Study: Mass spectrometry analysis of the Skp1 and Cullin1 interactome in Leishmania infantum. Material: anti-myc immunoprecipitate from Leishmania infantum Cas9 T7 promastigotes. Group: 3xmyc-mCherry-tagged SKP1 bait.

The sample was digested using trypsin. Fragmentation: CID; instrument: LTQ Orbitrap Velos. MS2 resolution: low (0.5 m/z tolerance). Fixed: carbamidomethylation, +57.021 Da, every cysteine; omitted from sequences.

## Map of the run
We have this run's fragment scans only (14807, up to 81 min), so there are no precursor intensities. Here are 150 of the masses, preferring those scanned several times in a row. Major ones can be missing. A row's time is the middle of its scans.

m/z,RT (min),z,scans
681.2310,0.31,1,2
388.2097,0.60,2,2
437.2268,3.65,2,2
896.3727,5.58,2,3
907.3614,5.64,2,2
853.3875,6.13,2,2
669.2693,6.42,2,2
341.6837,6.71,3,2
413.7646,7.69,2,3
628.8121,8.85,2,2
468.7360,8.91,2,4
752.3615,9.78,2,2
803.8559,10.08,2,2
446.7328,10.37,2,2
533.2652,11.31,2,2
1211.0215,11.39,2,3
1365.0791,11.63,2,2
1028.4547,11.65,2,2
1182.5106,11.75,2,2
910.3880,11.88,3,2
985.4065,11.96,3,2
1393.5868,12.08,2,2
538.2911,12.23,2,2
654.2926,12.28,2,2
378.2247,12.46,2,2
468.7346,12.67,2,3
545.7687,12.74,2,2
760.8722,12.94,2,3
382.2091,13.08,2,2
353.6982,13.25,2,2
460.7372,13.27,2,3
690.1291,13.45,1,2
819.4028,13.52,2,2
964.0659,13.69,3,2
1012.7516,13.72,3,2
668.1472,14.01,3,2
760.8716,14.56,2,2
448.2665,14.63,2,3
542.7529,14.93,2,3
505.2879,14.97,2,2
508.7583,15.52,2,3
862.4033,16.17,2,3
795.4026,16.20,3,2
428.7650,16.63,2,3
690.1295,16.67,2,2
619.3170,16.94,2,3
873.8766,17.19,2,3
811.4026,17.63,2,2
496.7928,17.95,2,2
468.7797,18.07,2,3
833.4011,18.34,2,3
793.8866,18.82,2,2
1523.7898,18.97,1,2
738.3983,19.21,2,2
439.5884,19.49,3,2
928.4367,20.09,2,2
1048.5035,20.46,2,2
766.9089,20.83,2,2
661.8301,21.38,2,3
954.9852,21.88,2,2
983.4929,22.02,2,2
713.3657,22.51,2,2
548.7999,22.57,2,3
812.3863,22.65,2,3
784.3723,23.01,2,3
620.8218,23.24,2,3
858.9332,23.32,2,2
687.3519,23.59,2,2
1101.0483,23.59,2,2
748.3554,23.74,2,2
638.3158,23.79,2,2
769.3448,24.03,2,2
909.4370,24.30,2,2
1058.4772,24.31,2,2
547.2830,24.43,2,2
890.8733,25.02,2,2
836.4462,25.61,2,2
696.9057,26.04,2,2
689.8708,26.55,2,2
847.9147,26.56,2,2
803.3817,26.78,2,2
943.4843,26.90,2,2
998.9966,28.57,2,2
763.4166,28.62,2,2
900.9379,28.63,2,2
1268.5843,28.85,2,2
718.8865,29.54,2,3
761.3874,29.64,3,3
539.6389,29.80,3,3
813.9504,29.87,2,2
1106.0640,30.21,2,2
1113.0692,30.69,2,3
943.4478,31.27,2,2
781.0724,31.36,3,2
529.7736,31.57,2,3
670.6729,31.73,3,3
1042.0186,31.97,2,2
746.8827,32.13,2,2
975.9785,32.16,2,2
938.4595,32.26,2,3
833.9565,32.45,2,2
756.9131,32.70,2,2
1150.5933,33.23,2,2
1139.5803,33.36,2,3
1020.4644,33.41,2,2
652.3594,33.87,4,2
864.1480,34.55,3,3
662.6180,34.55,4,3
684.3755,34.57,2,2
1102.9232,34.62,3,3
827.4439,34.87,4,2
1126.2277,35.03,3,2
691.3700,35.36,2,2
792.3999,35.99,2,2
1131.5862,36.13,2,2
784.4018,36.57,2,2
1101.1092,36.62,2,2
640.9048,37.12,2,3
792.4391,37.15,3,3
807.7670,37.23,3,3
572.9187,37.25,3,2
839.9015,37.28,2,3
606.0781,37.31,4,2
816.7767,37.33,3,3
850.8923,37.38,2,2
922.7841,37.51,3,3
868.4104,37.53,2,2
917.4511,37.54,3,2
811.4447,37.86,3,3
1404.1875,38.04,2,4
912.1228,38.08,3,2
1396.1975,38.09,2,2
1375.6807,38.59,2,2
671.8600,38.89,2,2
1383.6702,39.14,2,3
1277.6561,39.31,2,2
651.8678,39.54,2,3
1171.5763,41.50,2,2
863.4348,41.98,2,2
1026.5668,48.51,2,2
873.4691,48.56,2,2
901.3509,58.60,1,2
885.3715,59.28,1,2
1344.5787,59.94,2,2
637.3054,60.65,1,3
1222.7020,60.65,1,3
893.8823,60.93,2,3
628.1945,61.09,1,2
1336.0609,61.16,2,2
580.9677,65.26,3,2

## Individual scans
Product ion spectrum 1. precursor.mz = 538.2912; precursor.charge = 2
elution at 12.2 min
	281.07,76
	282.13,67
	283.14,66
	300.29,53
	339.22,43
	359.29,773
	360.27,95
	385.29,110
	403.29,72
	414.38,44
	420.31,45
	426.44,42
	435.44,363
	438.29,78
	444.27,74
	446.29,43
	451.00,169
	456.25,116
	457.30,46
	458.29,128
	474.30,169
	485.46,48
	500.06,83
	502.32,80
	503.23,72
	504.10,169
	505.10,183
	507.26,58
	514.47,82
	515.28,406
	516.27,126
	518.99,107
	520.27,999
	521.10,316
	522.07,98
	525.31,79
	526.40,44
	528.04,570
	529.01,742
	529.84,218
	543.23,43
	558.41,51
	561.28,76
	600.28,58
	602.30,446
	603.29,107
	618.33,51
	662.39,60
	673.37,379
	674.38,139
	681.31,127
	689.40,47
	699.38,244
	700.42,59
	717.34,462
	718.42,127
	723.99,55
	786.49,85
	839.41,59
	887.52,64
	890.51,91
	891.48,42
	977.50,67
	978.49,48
Assignments:
359.29 y3
458.29 y4
515.28 y5
602.30 y6
673.37 y7
786.49 y8
887.52 y9
444.27 y9²⁺
403.29 b4
474.30 b5
561.28 b6
618.33 b7
717.34 b8
385.29 b4-H2O
456.25 b5-H2O
543.23 b6-H2O
600.28 b7-H2O
699.38 b8-H2O
446.29 a5
689.40 a8
529.01 precursor-H2O²⁺
360.27 y3 isotope
457.30 b5-H2O isotope
516.27 y5 isotope
603.29 y6 isotope
674.38 y7 isotope
700.42 b8-H2O isotope
718.42 b8 isotope
First choice: TSTLASGVPSR
Certainty: 99%

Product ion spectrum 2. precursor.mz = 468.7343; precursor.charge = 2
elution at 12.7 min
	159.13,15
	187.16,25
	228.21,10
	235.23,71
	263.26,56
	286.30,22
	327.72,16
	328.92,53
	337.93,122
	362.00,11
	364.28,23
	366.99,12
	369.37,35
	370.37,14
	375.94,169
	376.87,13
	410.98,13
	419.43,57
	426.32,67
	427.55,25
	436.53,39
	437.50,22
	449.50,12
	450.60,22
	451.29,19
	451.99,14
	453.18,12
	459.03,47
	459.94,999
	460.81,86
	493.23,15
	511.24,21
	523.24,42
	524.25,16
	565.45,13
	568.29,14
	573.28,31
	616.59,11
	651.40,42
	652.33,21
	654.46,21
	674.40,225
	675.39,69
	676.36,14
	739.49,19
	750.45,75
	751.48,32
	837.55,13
Assignments:
369.37 y3
426.32 y4
573.28 y5
674.40 y6
337.93 y6²⁺
419.43 y7²⁺
263.26 b2
364.28 b3
511.24 b4
568.29 b5
235.23 a2
459.94 precursor-H2O²⁺
675.39 y6 isotope
First choice: VYTM(ox)GPPR
Certainty: 98%

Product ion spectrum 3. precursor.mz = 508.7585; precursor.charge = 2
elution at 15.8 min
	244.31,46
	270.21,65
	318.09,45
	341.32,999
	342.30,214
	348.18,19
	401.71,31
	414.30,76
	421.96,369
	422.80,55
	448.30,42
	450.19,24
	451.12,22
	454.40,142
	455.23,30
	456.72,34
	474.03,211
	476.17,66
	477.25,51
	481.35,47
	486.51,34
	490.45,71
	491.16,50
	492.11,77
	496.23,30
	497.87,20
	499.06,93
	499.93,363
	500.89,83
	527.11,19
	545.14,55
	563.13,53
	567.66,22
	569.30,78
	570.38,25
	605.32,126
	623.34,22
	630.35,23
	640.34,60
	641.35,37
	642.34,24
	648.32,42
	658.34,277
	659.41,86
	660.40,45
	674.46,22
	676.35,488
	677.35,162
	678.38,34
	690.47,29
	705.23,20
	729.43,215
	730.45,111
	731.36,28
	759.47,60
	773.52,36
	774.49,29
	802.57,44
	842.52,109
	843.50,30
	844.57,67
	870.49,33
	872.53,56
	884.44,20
Assignments:
244.31 y2
341.32 y3
454.40 y4
569.30 y5
729.43 y6
842.52 y7
421.96 y7²⁺
448.30 b4
676.35 b6
773.52 b7
870.49 b8
270.21 b3-H2O
658.34 b6-H2O
648.32 a6
499.93 precursor-H2O²⁺
455.23 y4 isotope
570.38 y5 isotope
659.41 b6-H2O isotope
677.35 b6 isotope
730.45 y6 isotope
843.50 y7 isotope
First choice: SSICDIPPK
Certainty: 99%
Source protein: Tubulin beta chain (LINF_080017700, A0A6L0WTB9)

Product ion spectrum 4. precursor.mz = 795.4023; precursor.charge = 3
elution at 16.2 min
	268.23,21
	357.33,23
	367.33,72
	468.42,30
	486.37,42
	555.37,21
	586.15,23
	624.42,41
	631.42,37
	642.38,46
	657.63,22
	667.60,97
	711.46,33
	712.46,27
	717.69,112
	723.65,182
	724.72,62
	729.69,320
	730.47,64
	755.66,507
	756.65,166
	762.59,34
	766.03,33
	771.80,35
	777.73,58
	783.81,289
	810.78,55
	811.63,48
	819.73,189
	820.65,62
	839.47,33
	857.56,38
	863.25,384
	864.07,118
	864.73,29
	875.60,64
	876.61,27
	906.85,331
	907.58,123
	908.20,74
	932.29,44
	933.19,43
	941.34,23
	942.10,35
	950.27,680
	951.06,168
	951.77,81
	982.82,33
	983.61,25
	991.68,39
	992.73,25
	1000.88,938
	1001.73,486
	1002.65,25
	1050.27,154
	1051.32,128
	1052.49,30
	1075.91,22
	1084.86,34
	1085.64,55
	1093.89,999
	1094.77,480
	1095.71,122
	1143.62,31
Assignments:
631.42 y6
839.47 y8
755.66 y14²⁺
819.73 y15²⁺
863.25 y16²⁺
906.85 y17²⁺
950.27 y18²⁺
1000.88 y19²⁺
667.60 y19³⁺
1050.27 y20²⁺
1093.89 y21²⁺
729.69 y21³⁺
486.37 b5
875.60 b9
367.33 b4-H2O
555.37 b6-H2O
642.38 b7-H2O
723.65 b14²⁺ or y21-H2O³⁺
876.61 b9 isotope
First choice: VVSVTSSSQPVTCNVAHPATNTK
Certainty: 99%

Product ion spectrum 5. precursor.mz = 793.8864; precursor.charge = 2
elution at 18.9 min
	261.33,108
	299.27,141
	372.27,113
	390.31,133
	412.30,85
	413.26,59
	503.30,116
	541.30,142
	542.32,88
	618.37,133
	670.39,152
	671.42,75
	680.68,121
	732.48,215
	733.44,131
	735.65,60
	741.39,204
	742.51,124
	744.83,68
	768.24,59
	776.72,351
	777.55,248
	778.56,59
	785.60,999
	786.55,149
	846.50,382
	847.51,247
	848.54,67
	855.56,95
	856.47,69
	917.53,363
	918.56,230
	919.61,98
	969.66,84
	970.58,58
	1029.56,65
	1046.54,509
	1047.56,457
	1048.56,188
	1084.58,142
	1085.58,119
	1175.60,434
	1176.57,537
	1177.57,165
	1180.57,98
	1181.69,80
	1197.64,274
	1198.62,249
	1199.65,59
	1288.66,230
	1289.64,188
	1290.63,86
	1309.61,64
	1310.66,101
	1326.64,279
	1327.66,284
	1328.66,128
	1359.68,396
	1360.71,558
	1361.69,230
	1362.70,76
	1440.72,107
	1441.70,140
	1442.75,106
Assignments:
261.33 y2
390.31 y3
503.30 y4
618.37 y5
732.48 y6
846.50 y7
917.53 y8
1046.54 y9
1175.60 y10
1288.66 y11
1359.68 y12
299.27 b3
412.30 b4
541.30 b5
670.39 b6
741.39 b7
855.56 b8
969.66 b9
1084.58 b10
1197.64 b11
1326.64 b12
1440.72 b13
372.27 y3-H2O
1029.56 y9-NH3
735.65 y13-H2O²⁺
1180.57 b11-NH3
1309.61 b12-NH3
733.44 y6 isotope
742.51 b7 isotope
847.51 y7 isotope
918.56 y8 isotope
970.58 b9 isotope
1085.58 b10 isotope
1181.69 b11-NH3 isotope
1198.62 b11 isotope
1289.64 y11 isotope
1327.66 b12 isotope
First choice: VQALEEANNDLENK
Certainty: 99%
Source protein: Keratin, type I cytoskeletal 9 (KRT9, P35527, Homo sapiens) (or a close relative), a common contaminant

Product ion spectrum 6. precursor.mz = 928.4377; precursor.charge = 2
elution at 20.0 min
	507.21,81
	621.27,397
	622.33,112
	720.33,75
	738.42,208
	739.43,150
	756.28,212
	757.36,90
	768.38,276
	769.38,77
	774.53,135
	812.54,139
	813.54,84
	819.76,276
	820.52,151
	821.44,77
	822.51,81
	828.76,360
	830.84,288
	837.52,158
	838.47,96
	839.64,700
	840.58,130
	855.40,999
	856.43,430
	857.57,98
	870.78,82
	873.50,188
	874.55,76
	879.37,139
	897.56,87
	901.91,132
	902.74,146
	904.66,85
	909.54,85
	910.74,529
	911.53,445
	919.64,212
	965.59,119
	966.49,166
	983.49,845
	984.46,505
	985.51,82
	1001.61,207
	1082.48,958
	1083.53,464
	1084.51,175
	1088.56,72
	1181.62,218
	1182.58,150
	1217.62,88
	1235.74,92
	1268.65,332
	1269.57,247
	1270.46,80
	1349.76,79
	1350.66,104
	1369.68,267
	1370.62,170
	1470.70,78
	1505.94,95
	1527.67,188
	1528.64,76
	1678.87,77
Assignments:
507.21 y4
621.27 y5
768.38 y6
855.40 y7
983.49 y8
1082.48 y9
1181.62 y10
1268.65 y11
1369.68 y12
1470.70 y13
1527.67 y14
828.76 y15²⁺
774.53 b8
873.50 b9
1001.61 b10
1088.56 b11
1235.74 b12
1349.76 b13
1505.94 b14
839.64 b16²⁺
1217.62 b12-H2O
919.64 precursor-H2O²⁺
622.33 y5 isotope
769.38 y6 isotope
856.43 y7 isotope
874.55 b9 isotope
984.46 y8 isotope
1083.53 y9 isotope
1182.58 y10 isotope
1269.57 y11 isotope
1370.62 y12 isotope
1528.64 y14 isotope
First choice: VTQGTTSVVQSFNRGDC
Certainty: 99%

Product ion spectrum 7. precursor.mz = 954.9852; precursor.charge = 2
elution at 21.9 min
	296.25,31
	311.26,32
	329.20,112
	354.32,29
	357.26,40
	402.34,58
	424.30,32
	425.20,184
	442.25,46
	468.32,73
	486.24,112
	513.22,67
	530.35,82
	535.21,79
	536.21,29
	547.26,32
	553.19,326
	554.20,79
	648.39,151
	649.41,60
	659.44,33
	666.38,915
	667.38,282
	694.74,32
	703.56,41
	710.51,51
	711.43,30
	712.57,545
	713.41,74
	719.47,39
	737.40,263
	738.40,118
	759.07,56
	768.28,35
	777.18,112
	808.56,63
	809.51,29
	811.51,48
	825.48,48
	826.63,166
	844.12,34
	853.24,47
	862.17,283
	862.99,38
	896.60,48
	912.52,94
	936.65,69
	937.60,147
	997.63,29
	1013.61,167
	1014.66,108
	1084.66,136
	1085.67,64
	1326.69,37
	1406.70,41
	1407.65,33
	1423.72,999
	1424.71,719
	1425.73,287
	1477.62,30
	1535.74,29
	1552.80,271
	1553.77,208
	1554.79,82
Assignments:
547.26 y5
710.51 y6
811.51 y7
912.52 y8
1013.61 y9
1084.66 y10
1326.69 y12
1423.72 y13
712.57 y13²⁺
1552.80 y14
777.18 y14²⁺
826.63 y15²⁺
862.17 y16²⁺
357.26 b4
486.24 b5
825.48 b8
896.60 b9
997.63 b10
1477.62 b14
530.35 y5-NH3
1406.70 y13-NH3
1535.74 y14-NH3
468.32 b5-H2O
808.56 b8-NH3
329.20 a4
711.43 y6 isotope
809.51 b8-NH3 isotope
1014.66 y9 isotope
1085.67 y10 isotope
1407.65 y13-NH3 isotope
1424.71 y13 isotope
1553.77 y14 isotope
First choice: SVAVEPNQATTTYDLTAK
Certainty: 99%
Source protein: Ribosomal_protein_L3_-_putative (LINF_320038800, A0A6L0XSA3)

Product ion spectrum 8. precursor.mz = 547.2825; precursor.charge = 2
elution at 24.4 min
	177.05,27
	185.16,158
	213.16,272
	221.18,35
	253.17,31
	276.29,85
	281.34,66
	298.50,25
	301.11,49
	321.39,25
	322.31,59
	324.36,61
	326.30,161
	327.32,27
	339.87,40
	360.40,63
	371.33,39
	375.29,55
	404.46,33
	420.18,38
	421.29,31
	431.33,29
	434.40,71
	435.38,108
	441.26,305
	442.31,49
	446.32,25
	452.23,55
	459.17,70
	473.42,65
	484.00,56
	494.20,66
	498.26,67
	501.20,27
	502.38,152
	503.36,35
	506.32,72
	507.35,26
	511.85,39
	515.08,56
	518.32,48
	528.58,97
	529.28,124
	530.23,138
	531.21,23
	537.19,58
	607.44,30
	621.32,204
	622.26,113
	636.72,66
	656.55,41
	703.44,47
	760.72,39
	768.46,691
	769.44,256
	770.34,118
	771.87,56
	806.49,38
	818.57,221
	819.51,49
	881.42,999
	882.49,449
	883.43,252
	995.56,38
Assignments:
276.29 y2
506.32 y4
621.32 y5
768.46 y6
881.42 y7
441.26 y7²⁺
213.16 b2
326.30 b3
473.42 b4
703.44 b6
818.57 b7
185.16 a2
507.35 y4 isotope
769.44 y6 isotope
819.51 b7 isotope
882.49 y7 isotope
First choice: VLLFDDDTR
Certainty: 99%
Source protein: Hypothetical_protein_-_conserved (LINF_150014400, A0A6L0WUC5)

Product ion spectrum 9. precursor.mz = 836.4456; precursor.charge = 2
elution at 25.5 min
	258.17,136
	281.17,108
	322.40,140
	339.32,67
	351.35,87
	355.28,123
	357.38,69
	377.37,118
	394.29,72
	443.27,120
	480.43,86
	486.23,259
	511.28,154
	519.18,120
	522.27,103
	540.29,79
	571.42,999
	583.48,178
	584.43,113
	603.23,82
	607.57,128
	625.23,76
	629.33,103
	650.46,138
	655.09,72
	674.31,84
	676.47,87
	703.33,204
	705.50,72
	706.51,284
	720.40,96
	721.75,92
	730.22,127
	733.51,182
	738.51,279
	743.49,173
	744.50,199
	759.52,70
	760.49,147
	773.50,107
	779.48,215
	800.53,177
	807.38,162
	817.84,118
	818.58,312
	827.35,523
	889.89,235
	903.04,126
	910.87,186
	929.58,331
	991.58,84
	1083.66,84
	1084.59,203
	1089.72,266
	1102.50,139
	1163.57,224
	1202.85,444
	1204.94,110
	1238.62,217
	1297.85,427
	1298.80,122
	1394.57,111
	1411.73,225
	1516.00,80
Assignments:
571.42 y5
800.53 y7
929.58 y8
1089.72 y9
1202.85 y10
583.48 b5
743.49 b6
1297.85 b11
357.38 y3-H2O
1083.66 b9-H2O
1084.59 b9-NH3
827.35 precursor-H2O²⁺
1298.80 b11 isotope
First choice: VLEQLCEQTPVLSR
Certainty: 99%
Source protein: Large ribosomal subunit protein uL5 (LINF_040009700, A0A6L0XN30)

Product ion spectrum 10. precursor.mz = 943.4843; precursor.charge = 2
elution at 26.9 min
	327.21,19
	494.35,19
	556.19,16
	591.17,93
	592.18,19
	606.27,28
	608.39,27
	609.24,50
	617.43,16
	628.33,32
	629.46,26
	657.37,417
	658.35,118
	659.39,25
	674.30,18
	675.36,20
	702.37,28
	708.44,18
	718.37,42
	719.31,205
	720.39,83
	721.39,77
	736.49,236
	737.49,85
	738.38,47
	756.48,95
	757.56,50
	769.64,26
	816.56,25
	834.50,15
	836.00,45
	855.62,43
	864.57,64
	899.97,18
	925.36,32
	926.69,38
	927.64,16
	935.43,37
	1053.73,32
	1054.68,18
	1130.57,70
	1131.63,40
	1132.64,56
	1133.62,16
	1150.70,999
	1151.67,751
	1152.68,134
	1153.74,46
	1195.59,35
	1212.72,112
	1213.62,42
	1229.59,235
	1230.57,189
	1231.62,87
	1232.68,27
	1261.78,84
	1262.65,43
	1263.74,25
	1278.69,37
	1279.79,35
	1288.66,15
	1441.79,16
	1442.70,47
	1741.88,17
Assignments:
657.37 y7
756.48 y8
855.62 y9
1053.73 y11
1150.70 y12
1278.69 y13
608.39 b5
736.49 b6
1130.57 b10
1229.59 b11
1132.64 y12-H2O
1261.78 y13-NH3
591.17 b5-NH3
718.37 b6-H2O
719.31 b6-NH3
1212.72 b11-NH3
592.18 b5-NH3 isotope
658.35 y7 isotope
720.39 b6-NH3 isotope
737.49 b6 isotope
757.56 y8 isotope
1054.68 y11 isotope
1131.63 b10 isotope
1151.67 y12 isotope
1213.62 b11-NH3 isotope
1230.57 b11 isotope
1262.65 y13-NH3 isotope
1279.79 y13 isotope
First choice: CGINYQPPTVVPGGDLAK
Certainty: 90%
Source protein: Tubulin alpha chain (LINJ_13_1460, E9AGK7)

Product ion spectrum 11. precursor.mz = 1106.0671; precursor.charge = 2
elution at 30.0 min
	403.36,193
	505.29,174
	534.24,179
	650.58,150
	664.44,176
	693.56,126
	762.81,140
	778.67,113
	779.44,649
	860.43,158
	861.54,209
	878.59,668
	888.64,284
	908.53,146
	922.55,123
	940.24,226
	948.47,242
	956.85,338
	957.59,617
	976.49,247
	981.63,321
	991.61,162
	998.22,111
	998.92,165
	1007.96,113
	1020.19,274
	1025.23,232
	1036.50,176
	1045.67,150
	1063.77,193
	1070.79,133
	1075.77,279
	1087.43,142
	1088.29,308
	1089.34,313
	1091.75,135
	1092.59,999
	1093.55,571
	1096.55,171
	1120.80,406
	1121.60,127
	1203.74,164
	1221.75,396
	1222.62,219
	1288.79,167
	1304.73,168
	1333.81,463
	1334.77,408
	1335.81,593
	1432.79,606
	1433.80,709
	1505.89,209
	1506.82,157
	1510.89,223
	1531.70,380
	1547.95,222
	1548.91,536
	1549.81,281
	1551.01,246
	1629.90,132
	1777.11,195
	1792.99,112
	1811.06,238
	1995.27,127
Assignments:
403.36 y4
1091.75 y10
1333.81 y12
1432.79 y13
1547.95 y14
956.85 y17²⁺
664.44 b6
779.44 b7
878.59 b8
991.61 b9
1120.80 b10
1548.91 b14
1203.74 y11-NH3
534.24 b5-NH3
860.43 b8-H2O
861.54 b8-NH3
1121.60 b10 isotope
1334.77 y12 isotope
1549.81 b14 isotope
First choice: LGEHNIDVLEGNEQFINAAK
Certainty: 90%
Source protein: Trypsin (P00761, Sus scrofa), a common contaminant

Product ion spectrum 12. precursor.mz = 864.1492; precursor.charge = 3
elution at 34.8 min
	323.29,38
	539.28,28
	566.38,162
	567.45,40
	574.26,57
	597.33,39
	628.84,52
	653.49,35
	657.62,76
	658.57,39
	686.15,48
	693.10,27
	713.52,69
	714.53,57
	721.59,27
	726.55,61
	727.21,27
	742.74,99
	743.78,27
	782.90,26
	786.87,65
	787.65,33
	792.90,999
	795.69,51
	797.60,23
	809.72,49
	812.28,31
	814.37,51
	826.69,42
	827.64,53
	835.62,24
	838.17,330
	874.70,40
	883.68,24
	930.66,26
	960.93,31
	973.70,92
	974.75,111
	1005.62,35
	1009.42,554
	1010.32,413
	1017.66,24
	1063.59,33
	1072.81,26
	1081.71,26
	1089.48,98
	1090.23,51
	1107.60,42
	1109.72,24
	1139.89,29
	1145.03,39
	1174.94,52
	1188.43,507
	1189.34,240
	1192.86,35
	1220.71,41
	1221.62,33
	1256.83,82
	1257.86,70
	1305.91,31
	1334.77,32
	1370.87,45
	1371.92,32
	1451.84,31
Assignments:
566.38 y5
713.52 y6
826.69 y7
973.70 y8
1072.81 y9
1256.83 y11
657.62 y12²⁺
1370.87 y13
686.15 y13²⁺
742.74 y14²⁺
1009.42 y19²⁺
1089.48 y20²⁺
1139.89 y21²⁺
1188.43 y22²⁺
792.90 y22³⁺
574.26 b5
1107.60 b10
1220.71 b11
1334.77 b13
567.45 y5 isotope
1221.62 b11 isotope
1257.86 y11 isotope
1371.92 y13 isotope
First choice: SKPTCPPPELLGGPSVFIFPPKPK
Certainty: 99%

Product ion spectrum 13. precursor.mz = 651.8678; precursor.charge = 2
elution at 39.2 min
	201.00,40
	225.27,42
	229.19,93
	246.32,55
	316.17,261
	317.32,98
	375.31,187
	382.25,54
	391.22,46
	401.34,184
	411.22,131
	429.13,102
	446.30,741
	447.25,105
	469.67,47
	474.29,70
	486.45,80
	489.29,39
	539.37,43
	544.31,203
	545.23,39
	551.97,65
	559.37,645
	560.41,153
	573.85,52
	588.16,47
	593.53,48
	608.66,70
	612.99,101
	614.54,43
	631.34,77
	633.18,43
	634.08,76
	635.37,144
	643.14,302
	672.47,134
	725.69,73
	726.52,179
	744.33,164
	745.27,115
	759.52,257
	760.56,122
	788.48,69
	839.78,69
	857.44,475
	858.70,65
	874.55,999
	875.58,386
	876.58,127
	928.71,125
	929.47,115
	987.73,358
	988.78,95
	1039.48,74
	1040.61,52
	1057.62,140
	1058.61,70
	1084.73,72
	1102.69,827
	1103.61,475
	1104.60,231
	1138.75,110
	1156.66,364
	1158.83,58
Assignments:
246.32 y2
375.31 y3
446.30 y4
559.37 y5
672.47 y6
759.52 y7
874.55 y8
987.73 y9
1102.69 y10
551.97 y10²⁺
316.17 b3
544.31 b5
631.34 b6
744.33 b7
857.44 b8
1057.62 b10
1156.66 b11
229.19 y2-NH3
1084.73 y10-H2O
411.22 b4-H2O
401.34 a4
643.14 precursor-H2O²⁺
447.25 y4 isotope
545.23 b5 isotope
560.41 y5 isotope
760.56 y7 isotope
875.58 y8 isotope
988.78 y9 isotope
1058.61 b10 isotope
1103.61 y10 isotope
First choice: SLDLDSIIAEVK
Certainty: 90%
Source protein: Keratin, type II cytoskeletal 1 (KRT1, P04264, Homo sapiens) (or a close relative), a common contaminant

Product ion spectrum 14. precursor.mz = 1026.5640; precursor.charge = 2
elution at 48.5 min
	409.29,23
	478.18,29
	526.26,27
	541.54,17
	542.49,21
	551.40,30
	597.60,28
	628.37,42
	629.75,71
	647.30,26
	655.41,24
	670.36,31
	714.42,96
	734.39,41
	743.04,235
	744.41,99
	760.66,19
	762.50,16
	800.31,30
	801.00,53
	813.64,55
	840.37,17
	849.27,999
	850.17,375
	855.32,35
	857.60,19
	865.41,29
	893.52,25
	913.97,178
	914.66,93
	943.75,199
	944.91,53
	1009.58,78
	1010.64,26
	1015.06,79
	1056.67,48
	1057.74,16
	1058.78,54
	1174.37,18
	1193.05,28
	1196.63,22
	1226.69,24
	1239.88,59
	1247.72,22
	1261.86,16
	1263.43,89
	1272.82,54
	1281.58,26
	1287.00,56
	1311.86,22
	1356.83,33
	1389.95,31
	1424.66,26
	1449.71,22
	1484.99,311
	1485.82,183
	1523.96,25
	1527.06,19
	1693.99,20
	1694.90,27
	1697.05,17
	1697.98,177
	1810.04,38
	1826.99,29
Assignments:
943.75 y9
1056.67 y10
1287.00 y12
1484.99 y14
743.04 y14²⁺
849.27 y16²⁺
913.97 y17²⁺
1196.63 b11
1311.86 b12
1424.66 b13
1523.96 b14
1693.99 b16
944.91 y9 isotope
1057.74 y10 isotope
1485.82 y14 isotope
First choice: IIEPDPTDDLSDIVAVVLK
Certainty: 99%
Source protein: adenylate cyclase (LINF_170007500, A0A6L0X0Y0)

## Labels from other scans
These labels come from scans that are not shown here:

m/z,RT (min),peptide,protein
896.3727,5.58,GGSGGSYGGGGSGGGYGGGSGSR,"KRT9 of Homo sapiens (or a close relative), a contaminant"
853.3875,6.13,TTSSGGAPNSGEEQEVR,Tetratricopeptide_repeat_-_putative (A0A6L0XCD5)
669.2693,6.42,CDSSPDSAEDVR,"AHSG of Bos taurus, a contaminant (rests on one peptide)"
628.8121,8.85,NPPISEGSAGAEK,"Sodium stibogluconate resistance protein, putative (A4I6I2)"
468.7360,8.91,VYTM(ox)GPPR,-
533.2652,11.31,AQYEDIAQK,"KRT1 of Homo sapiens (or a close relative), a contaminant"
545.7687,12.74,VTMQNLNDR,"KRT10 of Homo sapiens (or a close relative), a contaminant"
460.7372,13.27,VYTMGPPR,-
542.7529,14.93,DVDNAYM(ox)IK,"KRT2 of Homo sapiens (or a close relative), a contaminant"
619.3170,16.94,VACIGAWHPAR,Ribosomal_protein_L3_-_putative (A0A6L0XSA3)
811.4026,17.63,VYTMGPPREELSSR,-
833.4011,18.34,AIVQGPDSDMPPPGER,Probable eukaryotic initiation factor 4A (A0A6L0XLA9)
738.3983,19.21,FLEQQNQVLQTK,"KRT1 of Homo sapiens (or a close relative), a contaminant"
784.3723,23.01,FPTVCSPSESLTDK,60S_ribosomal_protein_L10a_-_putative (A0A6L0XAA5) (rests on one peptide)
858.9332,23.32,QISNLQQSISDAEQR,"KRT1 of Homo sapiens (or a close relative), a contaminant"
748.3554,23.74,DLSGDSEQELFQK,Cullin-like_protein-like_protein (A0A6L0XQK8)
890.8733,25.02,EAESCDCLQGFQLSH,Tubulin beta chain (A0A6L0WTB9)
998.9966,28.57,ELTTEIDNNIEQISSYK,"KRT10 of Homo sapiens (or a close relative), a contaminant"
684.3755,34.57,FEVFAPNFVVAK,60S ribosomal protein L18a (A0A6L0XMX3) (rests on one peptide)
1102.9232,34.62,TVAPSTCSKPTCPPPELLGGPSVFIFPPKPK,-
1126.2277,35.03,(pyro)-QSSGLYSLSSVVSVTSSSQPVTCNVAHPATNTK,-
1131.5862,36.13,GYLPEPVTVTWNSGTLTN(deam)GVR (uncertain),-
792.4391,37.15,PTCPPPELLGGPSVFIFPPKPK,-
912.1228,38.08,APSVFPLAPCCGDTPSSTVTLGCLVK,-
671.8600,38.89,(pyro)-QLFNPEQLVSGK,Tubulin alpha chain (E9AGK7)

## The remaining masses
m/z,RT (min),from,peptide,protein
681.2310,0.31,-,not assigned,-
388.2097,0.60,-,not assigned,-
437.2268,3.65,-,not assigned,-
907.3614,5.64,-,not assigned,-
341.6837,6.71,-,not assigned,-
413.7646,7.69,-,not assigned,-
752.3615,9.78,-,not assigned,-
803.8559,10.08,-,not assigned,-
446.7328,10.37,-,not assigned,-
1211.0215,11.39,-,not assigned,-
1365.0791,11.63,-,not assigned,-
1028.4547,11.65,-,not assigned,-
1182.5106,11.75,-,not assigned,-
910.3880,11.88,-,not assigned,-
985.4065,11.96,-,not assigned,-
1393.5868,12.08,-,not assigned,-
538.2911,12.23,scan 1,TSTLASGVPSR,-
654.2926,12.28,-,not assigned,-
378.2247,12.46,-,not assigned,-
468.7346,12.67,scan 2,VYTM(ox)GPPR,-
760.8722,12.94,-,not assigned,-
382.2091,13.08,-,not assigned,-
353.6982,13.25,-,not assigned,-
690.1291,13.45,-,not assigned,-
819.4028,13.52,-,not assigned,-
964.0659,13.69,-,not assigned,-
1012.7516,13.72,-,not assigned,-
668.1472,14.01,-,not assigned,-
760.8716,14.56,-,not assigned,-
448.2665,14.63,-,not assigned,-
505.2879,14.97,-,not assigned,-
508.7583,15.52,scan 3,SSICDIPPK,Tubulin beta chain (A0A6L0WTB9)
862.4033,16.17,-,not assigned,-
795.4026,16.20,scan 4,VVSVTSSSQPVTCNVAHPATNTK,-
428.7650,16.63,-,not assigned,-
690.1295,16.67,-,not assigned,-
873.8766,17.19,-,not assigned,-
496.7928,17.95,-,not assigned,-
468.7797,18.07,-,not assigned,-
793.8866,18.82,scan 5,VQALEEANNDLENK,"KRT9 of Homo sapiens (or a close relative), a contaminant"
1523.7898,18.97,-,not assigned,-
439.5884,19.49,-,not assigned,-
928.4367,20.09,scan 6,VTQGTTSVVQSFNRGDC,-
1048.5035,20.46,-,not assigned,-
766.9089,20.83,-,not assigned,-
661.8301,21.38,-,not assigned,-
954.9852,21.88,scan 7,SVAVEPNQATTTYDLTAK,Ribosomal_protein_L3_-_putative (A0A6L0XSA3)
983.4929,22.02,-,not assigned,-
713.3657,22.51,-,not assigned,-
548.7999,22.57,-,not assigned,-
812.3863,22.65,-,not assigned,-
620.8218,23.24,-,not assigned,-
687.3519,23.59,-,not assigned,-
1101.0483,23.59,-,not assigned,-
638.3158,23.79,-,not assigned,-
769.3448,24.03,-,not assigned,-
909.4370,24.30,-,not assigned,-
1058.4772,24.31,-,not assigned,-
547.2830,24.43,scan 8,VLLFDDDTR,Hypothetical_protein_-_conserved (A0A6L0WUC5)
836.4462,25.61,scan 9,VLEQLCEQTPVLSR,Large ribosomal subunit protein uL5 (A0A6L0XN30)
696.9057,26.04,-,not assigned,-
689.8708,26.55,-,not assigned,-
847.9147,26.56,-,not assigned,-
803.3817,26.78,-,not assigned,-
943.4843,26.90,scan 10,CGINYQPPTVVPGGDLAK,Tubulin alpha chain (E9AGK7)
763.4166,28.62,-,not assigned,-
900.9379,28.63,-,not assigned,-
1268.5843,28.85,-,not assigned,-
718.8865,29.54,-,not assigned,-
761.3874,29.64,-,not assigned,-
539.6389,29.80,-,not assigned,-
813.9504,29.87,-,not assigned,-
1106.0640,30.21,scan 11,LGEHNIDVLEGNEQFINAAK,"Trypsin (P00761) of Sus scrofa, a contaminant"
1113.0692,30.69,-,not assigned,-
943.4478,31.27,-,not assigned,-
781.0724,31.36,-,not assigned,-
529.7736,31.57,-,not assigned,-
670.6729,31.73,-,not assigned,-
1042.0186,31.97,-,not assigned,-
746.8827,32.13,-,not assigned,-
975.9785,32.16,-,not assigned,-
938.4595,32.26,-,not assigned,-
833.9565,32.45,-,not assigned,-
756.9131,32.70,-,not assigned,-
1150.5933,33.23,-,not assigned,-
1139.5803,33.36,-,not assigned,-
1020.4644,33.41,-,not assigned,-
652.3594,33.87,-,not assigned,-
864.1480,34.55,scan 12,SKPTCPPPELLGGPSVFIFPPKPK,-
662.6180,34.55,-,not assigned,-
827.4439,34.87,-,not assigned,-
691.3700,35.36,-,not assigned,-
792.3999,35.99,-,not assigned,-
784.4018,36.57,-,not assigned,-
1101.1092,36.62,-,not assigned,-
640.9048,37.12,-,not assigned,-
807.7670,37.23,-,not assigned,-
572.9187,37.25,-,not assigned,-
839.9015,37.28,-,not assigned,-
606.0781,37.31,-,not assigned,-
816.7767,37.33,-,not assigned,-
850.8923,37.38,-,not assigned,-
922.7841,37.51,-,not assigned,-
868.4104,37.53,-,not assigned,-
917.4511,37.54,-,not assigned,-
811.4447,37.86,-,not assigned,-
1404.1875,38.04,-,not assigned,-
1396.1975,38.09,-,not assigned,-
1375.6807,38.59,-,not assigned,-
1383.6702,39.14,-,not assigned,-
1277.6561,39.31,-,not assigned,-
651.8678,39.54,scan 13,SLDLDSIIAEVK,"KRT1 of Homo sapiens (or a close relative), a contaminant"
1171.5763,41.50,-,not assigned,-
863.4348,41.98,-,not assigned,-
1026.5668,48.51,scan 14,IIEPDPTDDLSDIVAVVLK,adenylate cyclase (A0A6L0X0Y0)
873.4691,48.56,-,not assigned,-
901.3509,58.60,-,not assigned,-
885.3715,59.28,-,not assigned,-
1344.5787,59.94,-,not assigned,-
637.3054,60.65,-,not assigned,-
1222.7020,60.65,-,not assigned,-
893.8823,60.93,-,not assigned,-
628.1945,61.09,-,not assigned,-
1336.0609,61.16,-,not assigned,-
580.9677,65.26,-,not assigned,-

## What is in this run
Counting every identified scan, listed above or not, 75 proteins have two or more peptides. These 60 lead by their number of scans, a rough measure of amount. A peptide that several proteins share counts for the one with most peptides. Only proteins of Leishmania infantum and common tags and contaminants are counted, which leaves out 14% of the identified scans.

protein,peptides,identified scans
"Keratin, type II cytoskeletal 1 (KRT1, P04264, Homo sapiens), a common contaminant",18,27
"Tubulin beta chain (LINF_080017700, A0A6L0WTB9)",10,21
"Trypsin (P00761, Sus scrofa), a common contaminant",8,19
"Probable eukaryotic initiation factor 4A (LINF_320009100, A0A6L0XLA9)",12,16
"Ribosomal_protein_L3_-_putative (LINF_320038800, A0A6L0XSA3)",10,16
"Tubulin alpha chain (LINJ_13_1460, E9AGK7)",13,14
"Keratin, type I cytoskeletal 10 (KRT10, P13645, Homo sapiens), a common contaminant",11,14
"Keratin, type II cytoskeletal 2 epidermal (KRT2, P35908, Homo sapiens), a common contaminant",9,11
"Keratin, type I cytoskeletal 9 (KRT9, P35527, Homo sapiens), a common contaminant",6,11
"F-box_domain/F-box-like/Kelch_motif /Galactose_oxidase_-_central_domain_containing_protein_-_putative (LINF_240015400, A0A6L0XEF5)",9,9
"9,11-endoperoxide prostaglandin H2 reductase (LINF_310029700, A0A6L0XW33)",6,8
"Small ribosomal subunit protein uS4 (LINF_070012400, A0A6L0XRV2)",6,8
"Tetratricopeptide_repeat_-_putative (LINF_210010900, A0A6L0XCD5)",7,7
"Hypothetical_protein_-_conserved (LINF_140020700, A0A6L0WVU1)",7,7
"Probable eukaryotic initiation factor 4A (LINJ_35_3150, A4IBK1)",6,6
"Cleavage and polyadenylation specificity factor subunit 5 (LINF_260007900, A0A6L0XRY9)",4,6
"Hypothetical_protein_-_conserved (LINF_230008800, A0A6L0XGJ7)",3,6
"adenylate cyclase (LINF_170007500, A0A6L0X0Y0)",5,5
"Ribosome_assembly_protein_RRB1_-_putative (LINF_330027700, A0A6L0XQ77)",5,5
"Hypothetical_protein_-_conserved (LINF_200008500, A0A6L0XCM5)",5,5
"60S ribosomal protein L6 (LINF_150018200, A0A6L0WWK5)",5,5
"Hypothetical_protein_-_conserved (LINF_150014400, A0A6L0WUC5)",4,5
"Sodium stibogluconate resistance protein, putative (LinJ_31_3400, A4I6I2)",4,5
"Protein_kinase_-_putative (LINF_260030900, A0A6L0XH01)",4,5
"Hypothetical_protein_-_conserved (LINF_080006200, A0A6L0WMY4)",4,4
"Cullin-like_protein-like_protein (LINF_240029100, A0A6L0XQK8)",4,4
"Cupin-like_domain/JmjC_domain_-_hydroxylase_-_putative (LINF_270019900, A0A6L0XHL7)",4,4
"60S_ribosomal_protein_L13a_-_putative (LINF_150007100, A0A6L0XZU4)",4,4
"Hypothetical_protein (LINF_340018500, A0A6L0XZH3)",2,4
"Small ribosomal subunit protein eS1B (LinJ35.0510, A4IAU1) (or a close relative)",3,3
"Keratin, type I cytoskeletal 14 (KRT14, P02533, Homo sapiens), a common contaminant",3,3
"Hypothetical_protein_-_conserved (LINF_320019600, A0A6L0XWU9)",3,3
"Heat shock 70 kDa protein (LINJ_28_3060, E9AHH1)",3,3
"RNA helicase (LINJ_07_0130, A4HT33)",3,3
"Putative 40S ribosomal protein S4 (LINJ_13_1130, A4HVQ1)",3,3
"Oxidoreductase_-_putative (LINF_360050900, A0A6L0Y2L2)",3,3
"cytochrome-b5 reductase (LINJ_22_0590, A4HZV5)",3,3
"Nucleoside diphosphate kinase (LINF_320036700, A0A6L0XYD8)",3,3
"Ribosomal_protein_L27_-_putative (LINF_320033900, A0A6L0XNS1)",3,3
"Small ribosomal subunit protein eS6 (RPS6, O44012)",2,3
"Filaggrin-2 (FLG2, Q5D862, Homo sapiens), a common contaminant",2,3
"Hypothetical_protein_-_conserved (LINF_360032300, A0A6L0Y1Z0)",2,3
"Albumin (ALB, P02769, Bos taurus), a common contaminant",2,2
"Keratin, type II cytoskeletal 5 (KRT5, P13647, Homo sapiens), a common contaminant",2,2
"Keratin, type II cytoskeletal 6B (KRT6B, P04259, Homo sapiens), a common contaminant",2,2
"Putative kinesin (LINJ_16_1550, A4HX43)",2,2
"Ankyrin_repeats_(Many_copies)/Ankyrin_repeats_(3_ copies)/Ankyrin_repeat_-_putative (LINF_050011500, A0A6L0WLY3)",2,2
"U3 small nucleolar RNA-associated protein 6 N-terminal domain-containing protein (LINJ_35_1980, A4IB97)",2,2
"Glutaminyl_cyclase_-_putative (LINF_050014700, A0A6L0WHU8)",2,2
"Elongation_factor_2 (LINF_360006800, A0A6L0XRD6)",2,2
"Kinesin-like protein (LINF_190007400, A0A6L0XIJ3)",2,2
"Heat shock 70 kDa protein (LINF_260017400, A0A6L0XHB0)",2,2
"Protein_kinase_-_putative (LINF_190021200, A0A6L0XC14)",2,2
"1-phosphatidylinositol 4-kinase (LINJ_34_3370, A4IAC5)",2,2
"RNA-binding_-_protein_-_putative (LINF_320042200, A0A6L0XNP9)",2,2
"Chaperonin HSP60, mitochondrial (LINJ_36_2140, A4IDH5)",2,2
"Elongation factor 1-alpha (LINJ_17_0110, E9AGP5)",2,2
"Hypothetical_protein_-_conserved (LINF_310012600, A0A6L0XVN2)",2,2
"Dihydrolipoamide acetyltransferase component of pyruvate dehydrogenase complex (LINF_050006700, A0A6L0WHQ2)",2,2
"Splicing_factor_ptsr1-like_protein (LINF_070014900, A0A6L0WKV8)",2,2